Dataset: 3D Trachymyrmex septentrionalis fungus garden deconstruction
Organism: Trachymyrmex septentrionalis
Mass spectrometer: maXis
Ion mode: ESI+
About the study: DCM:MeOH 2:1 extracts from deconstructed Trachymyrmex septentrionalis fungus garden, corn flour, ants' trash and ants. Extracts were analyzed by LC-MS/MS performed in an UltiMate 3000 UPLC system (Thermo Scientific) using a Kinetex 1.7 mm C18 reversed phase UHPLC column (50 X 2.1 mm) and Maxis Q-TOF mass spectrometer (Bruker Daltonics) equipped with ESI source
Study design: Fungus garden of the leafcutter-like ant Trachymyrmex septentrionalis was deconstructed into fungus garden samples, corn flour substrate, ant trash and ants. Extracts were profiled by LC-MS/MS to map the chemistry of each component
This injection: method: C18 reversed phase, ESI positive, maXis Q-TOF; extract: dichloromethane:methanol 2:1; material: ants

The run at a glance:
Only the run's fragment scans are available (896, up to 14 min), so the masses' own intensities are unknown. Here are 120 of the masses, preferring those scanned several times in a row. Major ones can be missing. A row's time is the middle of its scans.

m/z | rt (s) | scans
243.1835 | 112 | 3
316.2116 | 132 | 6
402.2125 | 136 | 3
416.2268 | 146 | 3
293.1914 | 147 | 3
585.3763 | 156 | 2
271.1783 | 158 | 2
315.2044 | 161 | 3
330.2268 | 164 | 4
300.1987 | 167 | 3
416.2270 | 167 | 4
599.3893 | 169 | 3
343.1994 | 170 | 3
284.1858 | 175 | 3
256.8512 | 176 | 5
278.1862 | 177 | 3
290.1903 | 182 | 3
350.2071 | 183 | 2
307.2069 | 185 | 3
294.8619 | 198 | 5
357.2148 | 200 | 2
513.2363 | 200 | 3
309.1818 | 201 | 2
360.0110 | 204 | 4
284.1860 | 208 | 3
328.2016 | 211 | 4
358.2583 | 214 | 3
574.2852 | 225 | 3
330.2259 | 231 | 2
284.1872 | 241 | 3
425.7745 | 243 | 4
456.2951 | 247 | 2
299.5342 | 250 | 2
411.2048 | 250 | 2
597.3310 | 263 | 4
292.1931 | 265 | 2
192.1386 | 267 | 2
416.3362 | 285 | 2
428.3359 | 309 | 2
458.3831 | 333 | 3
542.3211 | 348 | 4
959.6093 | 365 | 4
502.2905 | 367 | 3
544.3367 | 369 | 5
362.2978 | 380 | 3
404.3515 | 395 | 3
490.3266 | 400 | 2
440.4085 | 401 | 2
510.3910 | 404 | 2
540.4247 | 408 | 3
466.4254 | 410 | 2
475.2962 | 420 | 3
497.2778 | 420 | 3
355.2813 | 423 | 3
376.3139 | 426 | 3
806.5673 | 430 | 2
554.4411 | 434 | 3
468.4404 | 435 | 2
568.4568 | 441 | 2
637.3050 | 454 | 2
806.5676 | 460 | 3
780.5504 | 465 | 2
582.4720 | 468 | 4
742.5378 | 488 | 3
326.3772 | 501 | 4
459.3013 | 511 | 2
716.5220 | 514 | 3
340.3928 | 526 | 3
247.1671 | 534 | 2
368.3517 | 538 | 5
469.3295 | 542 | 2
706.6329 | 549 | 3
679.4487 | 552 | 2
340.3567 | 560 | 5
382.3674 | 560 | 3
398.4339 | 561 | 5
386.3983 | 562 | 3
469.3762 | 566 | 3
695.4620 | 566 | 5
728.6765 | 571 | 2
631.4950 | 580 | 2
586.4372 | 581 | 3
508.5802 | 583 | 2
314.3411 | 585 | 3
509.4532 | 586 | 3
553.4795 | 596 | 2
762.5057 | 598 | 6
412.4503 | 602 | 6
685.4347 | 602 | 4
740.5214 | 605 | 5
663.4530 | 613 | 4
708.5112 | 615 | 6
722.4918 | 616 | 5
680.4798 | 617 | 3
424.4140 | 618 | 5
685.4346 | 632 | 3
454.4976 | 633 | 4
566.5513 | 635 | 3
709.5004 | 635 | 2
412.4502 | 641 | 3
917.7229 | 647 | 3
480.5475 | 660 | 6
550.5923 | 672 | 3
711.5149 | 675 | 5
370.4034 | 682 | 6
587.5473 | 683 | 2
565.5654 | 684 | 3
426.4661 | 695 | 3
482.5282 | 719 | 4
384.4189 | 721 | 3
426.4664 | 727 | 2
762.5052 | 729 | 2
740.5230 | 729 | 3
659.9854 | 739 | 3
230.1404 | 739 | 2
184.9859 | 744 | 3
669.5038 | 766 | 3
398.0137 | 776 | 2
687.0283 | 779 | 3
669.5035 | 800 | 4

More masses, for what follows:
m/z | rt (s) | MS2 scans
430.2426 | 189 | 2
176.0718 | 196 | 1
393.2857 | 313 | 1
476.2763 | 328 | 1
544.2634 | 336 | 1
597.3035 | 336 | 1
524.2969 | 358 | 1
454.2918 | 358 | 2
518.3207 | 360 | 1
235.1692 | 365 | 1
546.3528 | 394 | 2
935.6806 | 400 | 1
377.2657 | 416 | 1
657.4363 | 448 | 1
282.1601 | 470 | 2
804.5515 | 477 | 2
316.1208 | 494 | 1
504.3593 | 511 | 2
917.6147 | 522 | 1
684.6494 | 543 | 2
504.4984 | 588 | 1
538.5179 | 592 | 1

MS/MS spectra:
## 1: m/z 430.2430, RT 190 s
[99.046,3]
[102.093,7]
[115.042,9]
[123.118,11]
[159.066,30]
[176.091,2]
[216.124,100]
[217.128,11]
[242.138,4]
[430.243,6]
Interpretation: [M+H]+ of C21H35NO8, probably COC(=O)CCC(=O)OCCN1C(C)(C)CC(OC(=O)CCC(=O)OC)CC1(C)C. (p = 0.78).
Ranked candidates for C21H35NO8 [M+H]+:
  COC(=O)CCC(=O)OCCN1C(C)(C)CC(OC(=O)CCC(=O)OC)CC1(C)C, p=78%
  something else, p=22%
Peak formulas, by exact mass:
  430.243 precursor
  216.124 C10H18NO4+
  159.066 C7H11O4+
  123.118 C9H15+

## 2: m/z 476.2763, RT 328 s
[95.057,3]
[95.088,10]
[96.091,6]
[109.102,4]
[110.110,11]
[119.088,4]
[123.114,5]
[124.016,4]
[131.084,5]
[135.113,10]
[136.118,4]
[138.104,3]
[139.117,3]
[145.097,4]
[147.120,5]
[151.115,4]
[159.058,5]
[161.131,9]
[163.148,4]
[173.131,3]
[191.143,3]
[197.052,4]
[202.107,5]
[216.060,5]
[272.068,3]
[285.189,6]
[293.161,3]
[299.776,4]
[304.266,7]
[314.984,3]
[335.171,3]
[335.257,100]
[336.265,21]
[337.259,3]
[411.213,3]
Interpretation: LPE 18:3, C23H42NO7P, [M+H]+; lysophosphatidylethanolamine by its class-specific fragments. The chain is known only by its carbons and double bonds.
Peak formulas, by exact mass:
  336.265 C21H36O3+•
  335.257 C21H35O3+ loss of C2H8NO4P
  304.266 C20H34NO+ loss of C3H9O6P
  202.107 C9H16NO4+
  163.148 C12H19+
  109.102 C8H13+

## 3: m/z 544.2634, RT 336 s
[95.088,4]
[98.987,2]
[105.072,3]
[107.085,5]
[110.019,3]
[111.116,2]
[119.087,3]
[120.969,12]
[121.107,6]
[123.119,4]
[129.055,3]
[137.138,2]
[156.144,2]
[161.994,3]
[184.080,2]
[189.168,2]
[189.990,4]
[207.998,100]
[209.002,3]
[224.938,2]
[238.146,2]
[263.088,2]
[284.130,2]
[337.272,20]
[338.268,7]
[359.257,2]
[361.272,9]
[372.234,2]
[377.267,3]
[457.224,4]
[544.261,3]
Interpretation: Likely the lipid LPS 18:2 (C24H44NO9P, [M+Na]+). (p = 0.72).
Peak formulas, by exact mass:
  544.261 precursor
  361.272 C21H38NaO3+ loss of C3H6NO6P
  337.272 C19H38NaO3+
  207.998 C3H8NNaO6P+
  120.969 C2H2O4P+
  107.085 C8H11+

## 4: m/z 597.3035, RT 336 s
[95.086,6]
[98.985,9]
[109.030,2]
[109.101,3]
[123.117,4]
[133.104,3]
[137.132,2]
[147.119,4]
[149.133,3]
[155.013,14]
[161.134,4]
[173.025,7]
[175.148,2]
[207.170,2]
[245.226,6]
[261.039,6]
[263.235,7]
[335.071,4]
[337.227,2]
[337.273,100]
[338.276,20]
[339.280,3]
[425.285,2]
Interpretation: Tentatively the lipid LPI 18:2 (C27H49O12P, [M+H]+). (p = 0.66).
Peak formulas, by exact mass:
  337.273 C21H37O3+
  245.226 C18H29+
  98.985 H4O4P+
  95.086 C7H11+

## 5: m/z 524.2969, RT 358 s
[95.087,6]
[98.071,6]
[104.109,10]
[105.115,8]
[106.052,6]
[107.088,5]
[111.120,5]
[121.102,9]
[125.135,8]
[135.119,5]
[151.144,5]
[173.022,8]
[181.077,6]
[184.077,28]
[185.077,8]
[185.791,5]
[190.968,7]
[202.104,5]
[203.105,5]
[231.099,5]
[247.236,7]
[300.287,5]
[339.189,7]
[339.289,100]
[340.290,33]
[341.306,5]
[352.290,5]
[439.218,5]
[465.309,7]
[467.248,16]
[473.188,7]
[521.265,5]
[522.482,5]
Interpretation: Likely the lipid LPS 18:1 (C24H46NO9P, [M+H]+). (p = 0.75).
Peak formulas, by exact mass:
  341.306 C21H41O3+ loss of C3H6NO6P
  339.289 C21H39O3+ loss of C3H8NO6P
  231.099 C7H20O6P+
  184.077 C12H10NO+
  173.022 C3H10O6P+
  121.102 C9H13+
  95.087 C7H11+

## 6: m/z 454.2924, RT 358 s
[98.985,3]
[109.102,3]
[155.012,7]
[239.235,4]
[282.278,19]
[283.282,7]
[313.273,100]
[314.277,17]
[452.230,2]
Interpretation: Level 3: LPE 16:0 | C21H44NO7P | [M+H]+. Branching and the place of the chain on the backbone are not determined.
Peak formulas, by exact mass:
  313.273 C19H37O3+ loss of C2H8NO4P
  155.012 C3H8O5P+

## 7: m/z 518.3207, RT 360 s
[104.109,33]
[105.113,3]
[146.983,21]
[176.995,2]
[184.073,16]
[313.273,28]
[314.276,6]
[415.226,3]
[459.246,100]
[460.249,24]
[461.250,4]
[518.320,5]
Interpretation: Lipid LPC 16:0 (C24H50NO7P, [M+Na]+); chains and positions are not fixed. (p = 0.96).
Peak formulas, by exact mass:
  518.320 precursor
  459.246 C21H41NaO7P+ loss of C3H9N
  313.273 C19H37O3+
  146.983 C2H5NaO4P+

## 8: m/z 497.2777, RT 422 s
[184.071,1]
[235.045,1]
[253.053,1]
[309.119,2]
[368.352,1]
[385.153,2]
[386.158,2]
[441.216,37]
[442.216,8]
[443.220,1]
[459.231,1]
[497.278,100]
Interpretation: Tentatively Cc1c(C)c(S(=O)(=O)NC(N)=NCCCC(N)C(=O)OC(C)(C)C)c(C)c2c1OC(C)(C)CC2 (C24H40N4O5S, [M+H]+). A better scan would help confirm this. (p = 0.54).
Ranked candidates for C24H40N4O5S [M+H]+:
  Cc1c(C)c(S(=O)(=O)NC(N)=NCCCC(N)C(=O)OC(C)(C)C)c(C)c2c1OC(C)(C)CC2, p=54%
  something else, p=46%
Peak formulas, by exact mass:
  497.278 precursor
  441.216 C20H33N4O5S+ loss of C4H8
  385.153 C16H25N4O5S+ loss of C8H16
  309.119 C13H17N4O5+ loss of C11H24S

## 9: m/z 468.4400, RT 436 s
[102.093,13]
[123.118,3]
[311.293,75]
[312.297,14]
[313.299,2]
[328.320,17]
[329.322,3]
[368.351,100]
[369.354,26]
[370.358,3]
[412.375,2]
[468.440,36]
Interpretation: [M+H]+ of C29H57NO3; a weak lead is CCCCCCCCCCCCCCCCCC(=O)OCCN1C(C)(C)CC(O)CC1(C)C or something close to it. (p = 0.63).
Peak formulas, by exact mass:
  468.440 precursor
  368.351 C23H46NO2+ loss of C6H12O
  311.293 C20H39O2+ loss of C9H19NO

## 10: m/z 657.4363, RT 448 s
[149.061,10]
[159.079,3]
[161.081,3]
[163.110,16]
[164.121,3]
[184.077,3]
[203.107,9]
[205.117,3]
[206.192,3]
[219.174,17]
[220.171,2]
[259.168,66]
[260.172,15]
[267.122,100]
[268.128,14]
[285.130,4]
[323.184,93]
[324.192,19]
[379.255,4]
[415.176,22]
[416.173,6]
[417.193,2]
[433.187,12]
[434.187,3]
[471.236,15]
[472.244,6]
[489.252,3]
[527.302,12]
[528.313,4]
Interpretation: Tentatively CC(C)(C)c1cc(CCC(=O)OCC(CO)(CO)COC(=O)CCc2cc(C(C)(C)C)c(O)c(C(C)(C)C)c2)cc(C(C)(C)C)c1O (C39H60O8, [M+H]+). (p = 0.63).
Ranked candidates for C39H60O8 [M+H]+:
  CC(C)(C)c1cc(CCC(=O)OCC(CO)(CO)COC(=O)CCc2cc(C(C)(C)C)c(O)c(C(C)(C)C)c2)cc(C(C)(C)C)c1O, p=63%
  CC(C)(C)c1cc(CCC(=O)OCC(C)(COC(=O)CCc2cc(C(C)(C)C)c(O)c(C(C)(C)C)c2)C(O)O)cc(C(C)(C)C)c1O, p=7%
  something else, p=30%
Peak formulas, by exact mass:
  527.302 C31H43O7+ loss of C8H18O
  471.236 C27H35O7+ loss of C12H26O
  433.187 C23H29O8+
  415.176 C23H27O7+
  324.192 C18H28O5+•
  323.184 C18H27O5+
  267.122 C14H19O5+
  219.174 C15H23O+
  203.107 C13H15O2+
  149.061 C9H9O2+

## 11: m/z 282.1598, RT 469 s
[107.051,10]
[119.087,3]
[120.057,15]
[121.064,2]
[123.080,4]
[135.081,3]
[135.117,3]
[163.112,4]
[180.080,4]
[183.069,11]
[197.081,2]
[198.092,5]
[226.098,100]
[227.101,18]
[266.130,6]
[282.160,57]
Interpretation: Tentatively 2-(benzotriazol-2-yl)-6-tert-butyl-4-methylphenol, Cc1cc(-n2nc3ccccc3n2)c(O)c(C(C)(C)C)c1 (C17H19N3O, [M+H]+). (p = 0.54).
Ranked candidates for C17H19N3O [M+H]+:
  2-(benzotriazol-2-yl)-6-tert-butyl-4-methylphenol, Cc1cc(-n2nc3ccccc3n2)c(O)c(C(C)(C)C)c1, p=54%
  2-(benzotriazol-2-yl)-6-tert-butyl-3-methylphenol, Cc1ccc(C(C)(C)C)c(O)c1-n1nc2ccccc2n1, p=5%
  2-(benzotriazol-2-yl)-4-tert-butyl-6-methylphenol, Cc1cc(C(C)(C)C)cc(-n2nc3ccccc3n2)c1O, p=3%
  2-(benzotriazol-2-yl)-5-tert-butyl-4-methylphenol, Cc1cc(-n2nc3ccccc3n2)c(O)cc1C(C)(C)C, p=3%
  something else, p=35%
Peak formulas, by exact mass:
  282.160 precursor
  266.130 C16H16N3O+ loss of CH4
  226.098 C13H12N3O+ loss of C4H8
  198.092 C13H12NO+ loss of C4H8N2
  183.069 C12H9NO+•
  180.080 C13H10N+ loss of C4H10N2O
  163.112 C11H15O+ loss of C6H5N3
  120.057 C6H6N3+ loss of C11H14O

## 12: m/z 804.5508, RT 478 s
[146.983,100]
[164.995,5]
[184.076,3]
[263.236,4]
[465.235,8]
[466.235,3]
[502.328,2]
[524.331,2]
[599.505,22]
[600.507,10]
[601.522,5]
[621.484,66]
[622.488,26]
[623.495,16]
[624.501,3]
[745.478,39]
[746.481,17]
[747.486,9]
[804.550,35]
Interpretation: Tentatively the lipid PC 36:4 (C44H80NO8P, [M+Na]+). (p = 0.59).
Peak formulas, by exact mass:
  804.550 precursor
  745.478 C41H71NaO8P+ loss of C3H9N
  146.983 C2H5NaO4P+

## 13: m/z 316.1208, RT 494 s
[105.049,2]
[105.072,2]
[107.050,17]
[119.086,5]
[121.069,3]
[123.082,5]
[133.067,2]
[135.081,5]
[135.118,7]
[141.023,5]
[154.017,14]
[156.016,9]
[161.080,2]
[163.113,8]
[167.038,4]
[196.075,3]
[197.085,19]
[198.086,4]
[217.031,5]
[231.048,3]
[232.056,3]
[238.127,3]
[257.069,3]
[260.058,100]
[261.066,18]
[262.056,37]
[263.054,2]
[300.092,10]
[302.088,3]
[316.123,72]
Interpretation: [M+H]+ of C17H18ClN3O, probably Bumetrizole, Cc1cc(-n2nc3ccc(Cl)cc3n2)c(O)c(C(C)(C)C)c1. (p = 0.88).
Ranked candidates for C17H18ClN3O [M+H]+:
  Bumetrizole, Cc1cc(-n2nc3ccc(Cl)cc3n2)c(O)c(C(C)(C)C)c1, p=88%
  something else, p=12%
Peak formulas, by exact mass:
  316.123 precursor
  300.092 C16H15ClN3O+ loss of CH4
  261.066 C13H12ClN3O+•
  260.058 C13H11ClN3O+ loss of C4H8
  197.085 C10H14ClN2+ loss of C7H5NO
  163.113 C11H15O+ loss of C6H4ClN3
  154.017 C6H5ClN3+ loss of C11H14O
  141.023 C6H6ClN2+ loss of C11H13NO
  135.118 C10H15+ loss of C7H4ClN3O
  135.081 C9H11O+ loss of C8H8ClN3
  123.082 C8H11O+ loss of C9H8ClN3
  119.086 C9H11+ loss of C8H8ClN3O
  107.050 C7H7O+

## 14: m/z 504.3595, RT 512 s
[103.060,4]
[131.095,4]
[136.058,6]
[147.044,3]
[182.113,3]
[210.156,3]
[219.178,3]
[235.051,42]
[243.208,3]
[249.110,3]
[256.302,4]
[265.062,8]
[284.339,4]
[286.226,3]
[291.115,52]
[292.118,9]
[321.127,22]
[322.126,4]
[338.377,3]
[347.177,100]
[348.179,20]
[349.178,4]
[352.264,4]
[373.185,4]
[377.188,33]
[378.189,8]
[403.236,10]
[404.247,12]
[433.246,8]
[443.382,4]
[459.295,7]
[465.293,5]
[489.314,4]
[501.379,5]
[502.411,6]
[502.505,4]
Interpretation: Tentatively bis(2,4-ditert-butylphenyl) ethyl phosphite, CCOP(Oc1ccc(C(C)(C)C)cc1C(C)(C)C)Oc1ccc(C(C)(C)C)cc1C(C)(C)C (C30H47O3P, [M+NH4]+). A better scan would help confirm this. (p = 0.58).
Ranked candidates for C30H47O3P [M+NH4]+:
  bis(2,4-ditert-butylphenyl) ethyl phosphite, CCOP(Oc1ccc(C(C)(C)C)cc1C(C)(C)C)Oc1ccc(C(C)(C)C)cc1C(C)(C)C, p=58%
  something else, p=42%
Peak formulas, by exact mass:
  404.247 C24H37O3P+•
  347.177 C20H28O3P+ loss of C10H23N
  291.115 C16H20O3P+
  256.302 C17H38N+
  235.051 C12H12O3P+

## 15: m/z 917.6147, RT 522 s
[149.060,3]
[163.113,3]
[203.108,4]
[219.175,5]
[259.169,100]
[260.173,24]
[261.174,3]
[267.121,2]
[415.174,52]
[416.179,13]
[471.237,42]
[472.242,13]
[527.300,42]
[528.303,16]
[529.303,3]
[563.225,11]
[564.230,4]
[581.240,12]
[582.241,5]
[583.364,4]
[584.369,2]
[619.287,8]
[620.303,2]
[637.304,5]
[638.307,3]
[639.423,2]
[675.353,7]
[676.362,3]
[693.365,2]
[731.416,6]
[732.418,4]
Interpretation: [M+H]+ of C56H84O10, probably CC(C)(C)c1cc(CCC(=O)OCC(CO)(COC(=O)CCc2cc(C(C)(C)C)c(O)c(C(C)(C)C)c2)COC(=O)CCc2cc(C(C)(C)C)c(O)c(C(C)(C)C)c2)cc(C(C)(C)C)c1O. (p = 0.73).
Ranked candidates for C56H84O10 [M+H]+:
  CC(C)(C)c1cc(CCC(=O)OCC(CO)(COC(=O)CCc2cc(C(C)(C)C)c(O)c(C(C)(C)C)c2)COC(=O)CCc2cc(C(C)(C)C)c(O)c(C(C)(C)C)c2)cc(C(C)(C)C)c1O, p=73%
  something else, p=27%
Peak formulas, by exact mass:
  731.416 C44H59O9+ loss of C12H26O
  675.353 C40H51O9+
  637.304 C36H45O10+
  583.364 C35H51O7+
  581.240 C32H37O10+
  527.300 C31H43O7+
  415.174 C23H27O7+
  259.169 C17H23O2+
  219.175 C15H23O+
  203.108 C13H15O2+

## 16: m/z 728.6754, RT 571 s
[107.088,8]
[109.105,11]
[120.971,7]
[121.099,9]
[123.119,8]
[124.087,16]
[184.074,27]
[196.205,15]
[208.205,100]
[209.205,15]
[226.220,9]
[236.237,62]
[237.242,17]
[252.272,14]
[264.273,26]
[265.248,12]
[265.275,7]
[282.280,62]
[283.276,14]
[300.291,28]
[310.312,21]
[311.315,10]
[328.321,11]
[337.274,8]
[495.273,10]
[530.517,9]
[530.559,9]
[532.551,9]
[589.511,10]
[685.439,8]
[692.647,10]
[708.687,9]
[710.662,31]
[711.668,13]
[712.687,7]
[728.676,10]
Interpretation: Tentatively the lipid Cer 44:0;O5 (C44H89NO6, [M+H]+). (p = 0.58).
Peak formulas, by exact mass:
  728.676 precursor
  530.517 C32H68NO4+ loss of C12H22O2
  337.274 C21H37O3+
  328.321 C20H42NO2+
  310.312 C20H40NO+
  300.291 C18H38NO2+
  282.280 C18H36NO+
  236.237 C16H30N+
  208.205 C14H26N+

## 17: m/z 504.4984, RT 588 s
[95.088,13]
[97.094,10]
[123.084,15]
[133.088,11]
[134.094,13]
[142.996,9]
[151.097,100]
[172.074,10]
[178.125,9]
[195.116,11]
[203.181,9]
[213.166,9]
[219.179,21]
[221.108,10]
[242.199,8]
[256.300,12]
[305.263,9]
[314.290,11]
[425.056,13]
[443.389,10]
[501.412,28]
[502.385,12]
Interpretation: [M+NH4]+ of C30H62O4; a weak lead is 1-[2-[2-(2-dodecoxyethoxy)ethoxy]ethoxy]dodecane, CCCCCCCCCCCCOCCOCCOCCOCCCCCCCCCCCC or something close to it.

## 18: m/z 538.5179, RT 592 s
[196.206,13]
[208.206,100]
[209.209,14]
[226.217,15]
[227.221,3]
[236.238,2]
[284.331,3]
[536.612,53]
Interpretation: Tentatively the lipid Cer 34:1;O2 (C34H67NO3, [M+H]+). (p = 0.67).
Peak formulas, by exact mass:
  226.217 C14H28NO+
  208.206 C14H26N+
  196.206 C13H26N+

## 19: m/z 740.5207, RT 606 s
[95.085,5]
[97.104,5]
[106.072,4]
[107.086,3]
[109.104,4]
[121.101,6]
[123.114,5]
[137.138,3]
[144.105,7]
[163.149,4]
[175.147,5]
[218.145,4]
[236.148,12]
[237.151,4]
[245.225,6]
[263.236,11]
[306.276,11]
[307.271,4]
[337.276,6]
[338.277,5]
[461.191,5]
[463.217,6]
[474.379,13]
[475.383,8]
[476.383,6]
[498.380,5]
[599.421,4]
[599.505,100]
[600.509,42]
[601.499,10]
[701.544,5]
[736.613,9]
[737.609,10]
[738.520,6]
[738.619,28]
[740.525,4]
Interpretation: [M+H]+ of PE 36:4, C41H74NO8P (rule-based lipid annotation).
Peak formulas, by exact mass:
  601.499 C35H70O5P+ loss of C6H5NO3
  599.505 C39H67O4+ loss of C2H8NO4P
  475.383 C30H51O4+
  337.276 C21H37O3+
  263.236 C18H31O+
  163.149 C12H19+
  121.101 C9H13+
  95.085 C7H11+

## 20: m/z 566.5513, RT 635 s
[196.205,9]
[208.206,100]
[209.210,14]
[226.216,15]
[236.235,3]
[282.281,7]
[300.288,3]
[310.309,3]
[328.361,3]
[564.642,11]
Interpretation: Tentatively the lipid Cer 36:1;O2 (C36H71NO3, [M+H]+). (p = 0.61).
Peak formulas, by exact mass:
  282.281 C18H36NO+
  226.216 C14H28NO+
  208.206 C14H26N+
  196.205 C13H26N+

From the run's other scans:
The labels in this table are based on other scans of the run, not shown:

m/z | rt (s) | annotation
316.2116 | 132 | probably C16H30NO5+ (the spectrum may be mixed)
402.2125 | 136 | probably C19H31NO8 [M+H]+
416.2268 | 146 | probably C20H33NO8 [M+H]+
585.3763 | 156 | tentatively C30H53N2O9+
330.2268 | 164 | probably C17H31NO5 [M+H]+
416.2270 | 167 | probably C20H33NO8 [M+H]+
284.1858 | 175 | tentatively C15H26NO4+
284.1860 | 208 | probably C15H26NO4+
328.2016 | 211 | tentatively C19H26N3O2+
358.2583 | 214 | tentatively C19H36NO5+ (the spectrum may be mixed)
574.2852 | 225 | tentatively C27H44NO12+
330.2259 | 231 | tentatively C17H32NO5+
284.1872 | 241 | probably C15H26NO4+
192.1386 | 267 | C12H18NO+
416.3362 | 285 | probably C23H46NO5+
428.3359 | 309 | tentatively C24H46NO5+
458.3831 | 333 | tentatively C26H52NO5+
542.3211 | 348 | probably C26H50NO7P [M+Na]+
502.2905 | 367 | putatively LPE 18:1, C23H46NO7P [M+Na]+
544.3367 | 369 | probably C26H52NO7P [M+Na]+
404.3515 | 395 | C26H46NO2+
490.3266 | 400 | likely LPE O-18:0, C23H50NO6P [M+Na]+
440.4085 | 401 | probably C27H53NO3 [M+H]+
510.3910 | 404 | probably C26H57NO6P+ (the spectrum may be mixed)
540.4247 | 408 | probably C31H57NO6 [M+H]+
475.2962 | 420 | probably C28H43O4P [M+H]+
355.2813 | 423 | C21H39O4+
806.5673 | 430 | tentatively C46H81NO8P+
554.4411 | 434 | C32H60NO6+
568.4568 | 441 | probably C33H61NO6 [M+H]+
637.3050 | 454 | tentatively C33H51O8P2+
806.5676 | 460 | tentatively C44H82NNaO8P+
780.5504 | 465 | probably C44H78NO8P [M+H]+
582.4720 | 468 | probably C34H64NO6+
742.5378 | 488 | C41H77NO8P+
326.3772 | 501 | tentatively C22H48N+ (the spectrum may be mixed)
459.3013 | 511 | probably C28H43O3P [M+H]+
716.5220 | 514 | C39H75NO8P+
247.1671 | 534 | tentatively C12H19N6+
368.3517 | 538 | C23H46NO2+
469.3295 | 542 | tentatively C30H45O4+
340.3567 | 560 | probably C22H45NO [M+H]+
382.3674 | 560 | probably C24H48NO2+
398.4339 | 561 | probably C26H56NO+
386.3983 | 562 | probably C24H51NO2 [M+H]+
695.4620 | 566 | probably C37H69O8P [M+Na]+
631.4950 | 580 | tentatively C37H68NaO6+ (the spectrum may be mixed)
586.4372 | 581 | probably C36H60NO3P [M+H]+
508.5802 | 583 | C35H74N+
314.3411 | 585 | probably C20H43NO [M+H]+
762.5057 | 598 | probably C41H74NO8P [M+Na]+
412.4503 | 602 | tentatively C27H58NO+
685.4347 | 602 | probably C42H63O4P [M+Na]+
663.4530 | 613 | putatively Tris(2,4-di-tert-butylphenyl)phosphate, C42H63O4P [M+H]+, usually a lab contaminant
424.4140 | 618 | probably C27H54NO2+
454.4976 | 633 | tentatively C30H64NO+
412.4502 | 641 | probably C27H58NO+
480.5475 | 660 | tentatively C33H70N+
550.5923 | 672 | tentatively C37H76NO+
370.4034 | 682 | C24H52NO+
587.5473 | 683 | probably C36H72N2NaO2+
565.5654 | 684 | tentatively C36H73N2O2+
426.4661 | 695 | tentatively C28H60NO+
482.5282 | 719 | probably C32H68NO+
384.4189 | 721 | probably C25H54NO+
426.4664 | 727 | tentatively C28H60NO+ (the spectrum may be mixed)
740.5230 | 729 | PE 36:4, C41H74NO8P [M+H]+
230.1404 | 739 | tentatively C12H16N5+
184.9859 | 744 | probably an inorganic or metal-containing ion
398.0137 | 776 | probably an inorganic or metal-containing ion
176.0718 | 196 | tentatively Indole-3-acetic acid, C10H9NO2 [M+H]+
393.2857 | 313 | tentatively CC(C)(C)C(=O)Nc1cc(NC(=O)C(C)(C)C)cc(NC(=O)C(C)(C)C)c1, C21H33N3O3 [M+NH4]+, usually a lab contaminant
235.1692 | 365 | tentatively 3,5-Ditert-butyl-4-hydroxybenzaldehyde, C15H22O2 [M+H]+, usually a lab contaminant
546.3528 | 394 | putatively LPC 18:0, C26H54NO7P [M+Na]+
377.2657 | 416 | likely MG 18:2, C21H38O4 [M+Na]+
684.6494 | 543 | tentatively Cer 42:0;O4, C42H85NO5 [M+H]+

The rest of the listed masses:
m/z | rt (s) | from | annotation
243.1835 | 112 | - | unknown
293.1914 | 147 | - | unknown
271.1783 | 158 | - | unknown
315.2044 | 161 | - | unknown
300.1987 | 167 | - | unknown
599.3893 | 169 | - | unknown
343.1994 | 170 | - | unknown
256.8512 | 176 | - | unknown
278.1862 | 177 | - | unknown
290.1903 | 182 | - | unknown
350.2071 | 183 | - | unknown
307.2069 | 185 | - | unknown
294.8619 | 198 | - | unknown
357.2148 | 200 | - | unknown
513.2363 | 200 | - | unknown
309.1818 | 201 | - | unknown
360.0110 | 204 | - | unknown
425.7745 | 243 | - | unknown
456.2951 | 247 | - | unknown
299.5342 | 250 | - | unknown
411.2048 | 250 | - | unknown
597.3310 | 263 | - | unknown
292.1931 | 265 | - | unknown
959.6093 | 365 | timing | probably [2M+H]+ of the molecule that gives 502.2905 (putatively LPE 18:1)
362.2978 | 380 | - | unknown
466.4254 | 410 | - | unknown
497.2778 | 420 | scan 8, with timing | tentatively Cc1c(C)c(S(=O)(=O)NC(N)=NCCCC(N)C(=O)OC(C)(C)C)c(C)c2c1OC(C)(C)CC2, C24H40N4O5S [M+H]+, though it may just be [M+Na]+ of the molecule that gives 475.2962 (C28H43O4P)
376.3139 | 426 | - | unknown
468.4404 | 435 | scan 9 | tentatively CCCCCCCCCCCCCCCCCC(=O)OCCN1C(C)(C)CC(O)CC1(C)C or an isomer, C29H57NO3 [M+H]+, usually a lab contaminant
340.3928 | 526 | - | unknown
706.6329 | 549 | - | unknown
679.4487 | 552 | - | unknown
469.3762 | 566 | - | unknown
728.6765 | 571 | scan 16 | tentatively Cer 44:0;O5, C44H89NO6 [M+H]+
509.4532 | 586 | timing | probably [M+Na]+ of the molecule that gives 504.4984 (C30H62O4), usually a lab contaminant
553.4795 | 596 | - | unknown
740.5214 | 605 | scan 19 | PE 36:4, C41H74NO8P [M+H]+
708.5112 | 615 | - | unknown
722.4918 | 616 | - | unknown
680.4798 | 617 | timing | probably [M+NH4]+ of the molecule that gives 663.4530 (putatively Tris(2,4-di-tert-butylphenyl)phosphate), usually a lab contaminant
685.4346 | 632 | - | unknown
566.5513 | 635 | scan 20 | tentatively Cer 36:1;O2, C36H71NO3 [M+H]+
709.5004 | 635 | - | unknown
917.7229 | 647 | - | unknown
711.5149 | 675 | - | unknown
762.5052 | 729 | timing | probably [M+Na]+ of the molecule that gives 740.5230 (PE 36:4)
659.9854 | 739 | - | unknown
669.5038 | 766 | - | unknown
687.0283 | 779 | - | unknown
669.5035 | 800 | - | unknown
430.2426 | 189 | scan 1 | likely COC(=O)CCC(=O)OCCN1C(C)(C)CC(OC(=O)CCC(=O)OC)CC1(C)C, C21H35NO8 [M+H]+, usually a lab contaminant
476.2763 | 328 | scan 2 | LPE 18:3, C23H42NO7P [M+H]+
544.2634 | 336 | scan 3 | likely LPS 18:2, C24H44NO9P [M+Na]+
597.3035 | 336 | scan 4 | tentatively LPI 18:2, C27H49O12P [M+H]+
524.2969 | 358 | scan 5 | likely LPS 18:1, C24H46NO9P [M+H]+
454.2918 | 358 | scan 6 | LPE 16:0, C21H44NO7P [M+H]+
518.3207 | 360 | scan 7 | LPC 16:0, C24H50NO7P [M+Na]+
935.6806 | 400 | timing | probably [2M+H]+ of the molecule that gives 490.3266 (likely LPE O-18:0)
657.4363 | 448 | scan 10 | tentatively CC(C)(C)c1cc(CCC(=O)OCC(CO)(CO)COC(=O)CCc2cc(C(C)(C)C)c(O)c(C(C)(C)C)c2)cc(C(C)(C)C)c1O, C39H60O8 [M+H]+, usually a lab contaminant
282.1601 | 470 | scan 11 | tentatively 2-(benzotriazol-2-yl)-6-tert-butyl-4-methylphenol, C17H19N3O [M+H]+, usually a lab contaminant
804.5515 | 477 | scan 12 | tentatively PC 36:4, C44H80NO8P [M+Na]+
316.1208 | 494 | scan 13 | likely Bumetrizole, C17H18ClN3O [M+H]+, usually a lab contaminant
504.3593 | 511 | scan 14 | tentatively bis(2,4-ditert-butylphenyl) ethyl phosphite, C30H47O3P [M+NH4]+, usually a lab contaminant
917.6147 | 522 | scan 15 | likely CC(C)(C)c1cc(CCC(=O)OCC(CO)(COC(=O)CCc2cc(C(C)(C)C)c(O)c(C(C)(C)C)c2)COC(=O)CCc2cc(C(C)(C)C)c(O)c(C(C)(C)C)c2)cc(C(C)(C)C)c1O, C56H84O10 [M+H]+, usually a lab contaminant
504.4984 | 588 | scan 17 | tentatively 1-[2-[2-(2-dodecoxyethoxy)ethoxy]ethoxy]dodecane or an isomer, C30H62O4 [M+NH4]+, usually a lab contaminant
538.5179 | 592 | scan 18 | tentatively Cer 34:1;O2, C34H67NO3 [M+H]+

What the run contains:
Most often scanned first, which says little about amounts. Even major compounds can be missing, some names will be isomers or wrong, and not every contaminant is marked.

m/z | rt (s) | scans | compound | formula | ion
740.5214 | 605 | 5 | PE 36:4 | C41H74NO8P | [M+H]+
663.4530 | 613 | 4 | putatively Tris(2,4-di-tert-butylphenyl)phosphate, usually a lab contaminant | C42H63O4P | [M+H]+
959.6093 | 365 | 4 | putatively LPE 18:1 | C23H46NO7P | probably [2M+H]+
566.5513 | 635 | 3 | tentatively Cer 36:1;O2 | C36H71NO3 | [M+H]+
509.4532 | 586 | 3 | tentatively 1-[2-[2-(2-dodecoxyethoxy)ethoxy]ethoxy]dodecane or an isomer, usually a lab contaminant | C30H62O4 | probably [M+Na]+
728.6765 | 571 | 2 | tentatively Cer 44:0;O5 | C44H89NO6 | [M+H]+
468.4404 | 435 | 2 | tentatively CCCCCCCCCCCCCCCCCC(=O)OCCN1C(C)(C)CC(O)CC1(C)C or an isomer, usually a lab contaminant | C29H57NO3 | [M+H]+
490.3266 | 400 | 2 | likely LPE O-18:0 | C23H50NO6P | [M+Na]+
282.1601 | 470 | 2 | tentatively 2-(benzotriazol-2-yl)-6-tert-butyl-4-methylphenol, usually a lab contaminant | C17H19N3O | [M+H]+
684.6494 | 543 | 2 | tentatively Cer 42:0;O4 | C42H85NO5 | [M+H]+
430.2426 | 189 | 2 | likely COC(=O)CCC(=O)OCCN1C(C)(C)CC(OC(=O)CCC(=O)OC)CC1(C)C, usually a lab contaminant | C21H35NO8 | [M+H]+
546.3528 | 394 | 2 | putatively LPC 18:0 | C26H54NO7P | [M+Na]+
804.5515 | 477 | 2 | tentatively PC 36:4 | C44H80NO8P | [M+Na]+
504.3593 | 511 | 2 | tentatively bis(2,4-ditert-butylphenyl) ethyl phosphite, usually a lab contaminant | C30H47O3P | [M+NH4]+
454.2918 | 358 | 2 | LPE 16:0 | C21H44NO7P | [M+H]+
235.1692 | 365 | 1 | tentatively 3,5-Ditert-butyl-4-hydroxybenzaldehyde, usually a lab contaminant | C15H22O2 | [M+H]+
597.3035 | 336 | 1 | tentatively LPI 18:2 | C27H49O12P | [M+H]+
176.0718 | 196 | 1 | tentatively Indole-3-acetic acid | C10H9NO2 | [M+H]+
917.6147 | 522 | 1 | likely CC(C)(C)c1cc(CCC(=O)OCC(CO)(COC(=O)CCc2cc(C(C)(C)C)c(O)c(C(C)(C)C)c2)COC(=O)CCc2cc(C(C)(C)C)c(O)c(C(C)(C)C)c2)cc(C(C)(C)C)c1O, usually a lab contaminant | C56H84O10 | [M+H]+
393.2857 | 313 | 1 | tentatively CC(C)(C)C(=O)Nc1cc(NC(=O)C(C)(C)C)cc(NC(=O)C(C)(C)C)c1, usually a lab contaminant | C21H33N3O3 | [M+NH4]+
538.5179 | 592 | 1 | tentatively Cer 34:1;O2 | C34H67NO3 | [M+H]+
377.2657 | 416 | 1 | likely MG 18:2 | C21H38O4 | [M+Na]+
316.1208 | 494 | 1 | likely Bumetrizole, usually a lab contaminant | C17H18ClN3O | [M+H]+
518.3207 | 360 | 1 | LPC 16:0 | C24H50NO7P | [M+Na]+
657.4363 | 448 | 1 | tentatively CC(C)(C)c1cc(CCC(=O)OCC(CO)(CO)COC(=O)CCc2cc(C(C)(C)C)c(O)c(C(C)(C)C)c2)cc(C(C)(C)C)c1O, usually a lab contaminant | C39H60O8 | [M+H]+
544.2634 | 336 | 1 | likely LPS 18:2 | C24H44NO9P | [M+Na]+
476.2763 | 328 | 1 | LPE 18:3 | C23H42NO7P | [M+H]+
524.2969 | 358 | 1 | likely LPS 18:1 | C24H46NO9P | [M+H]+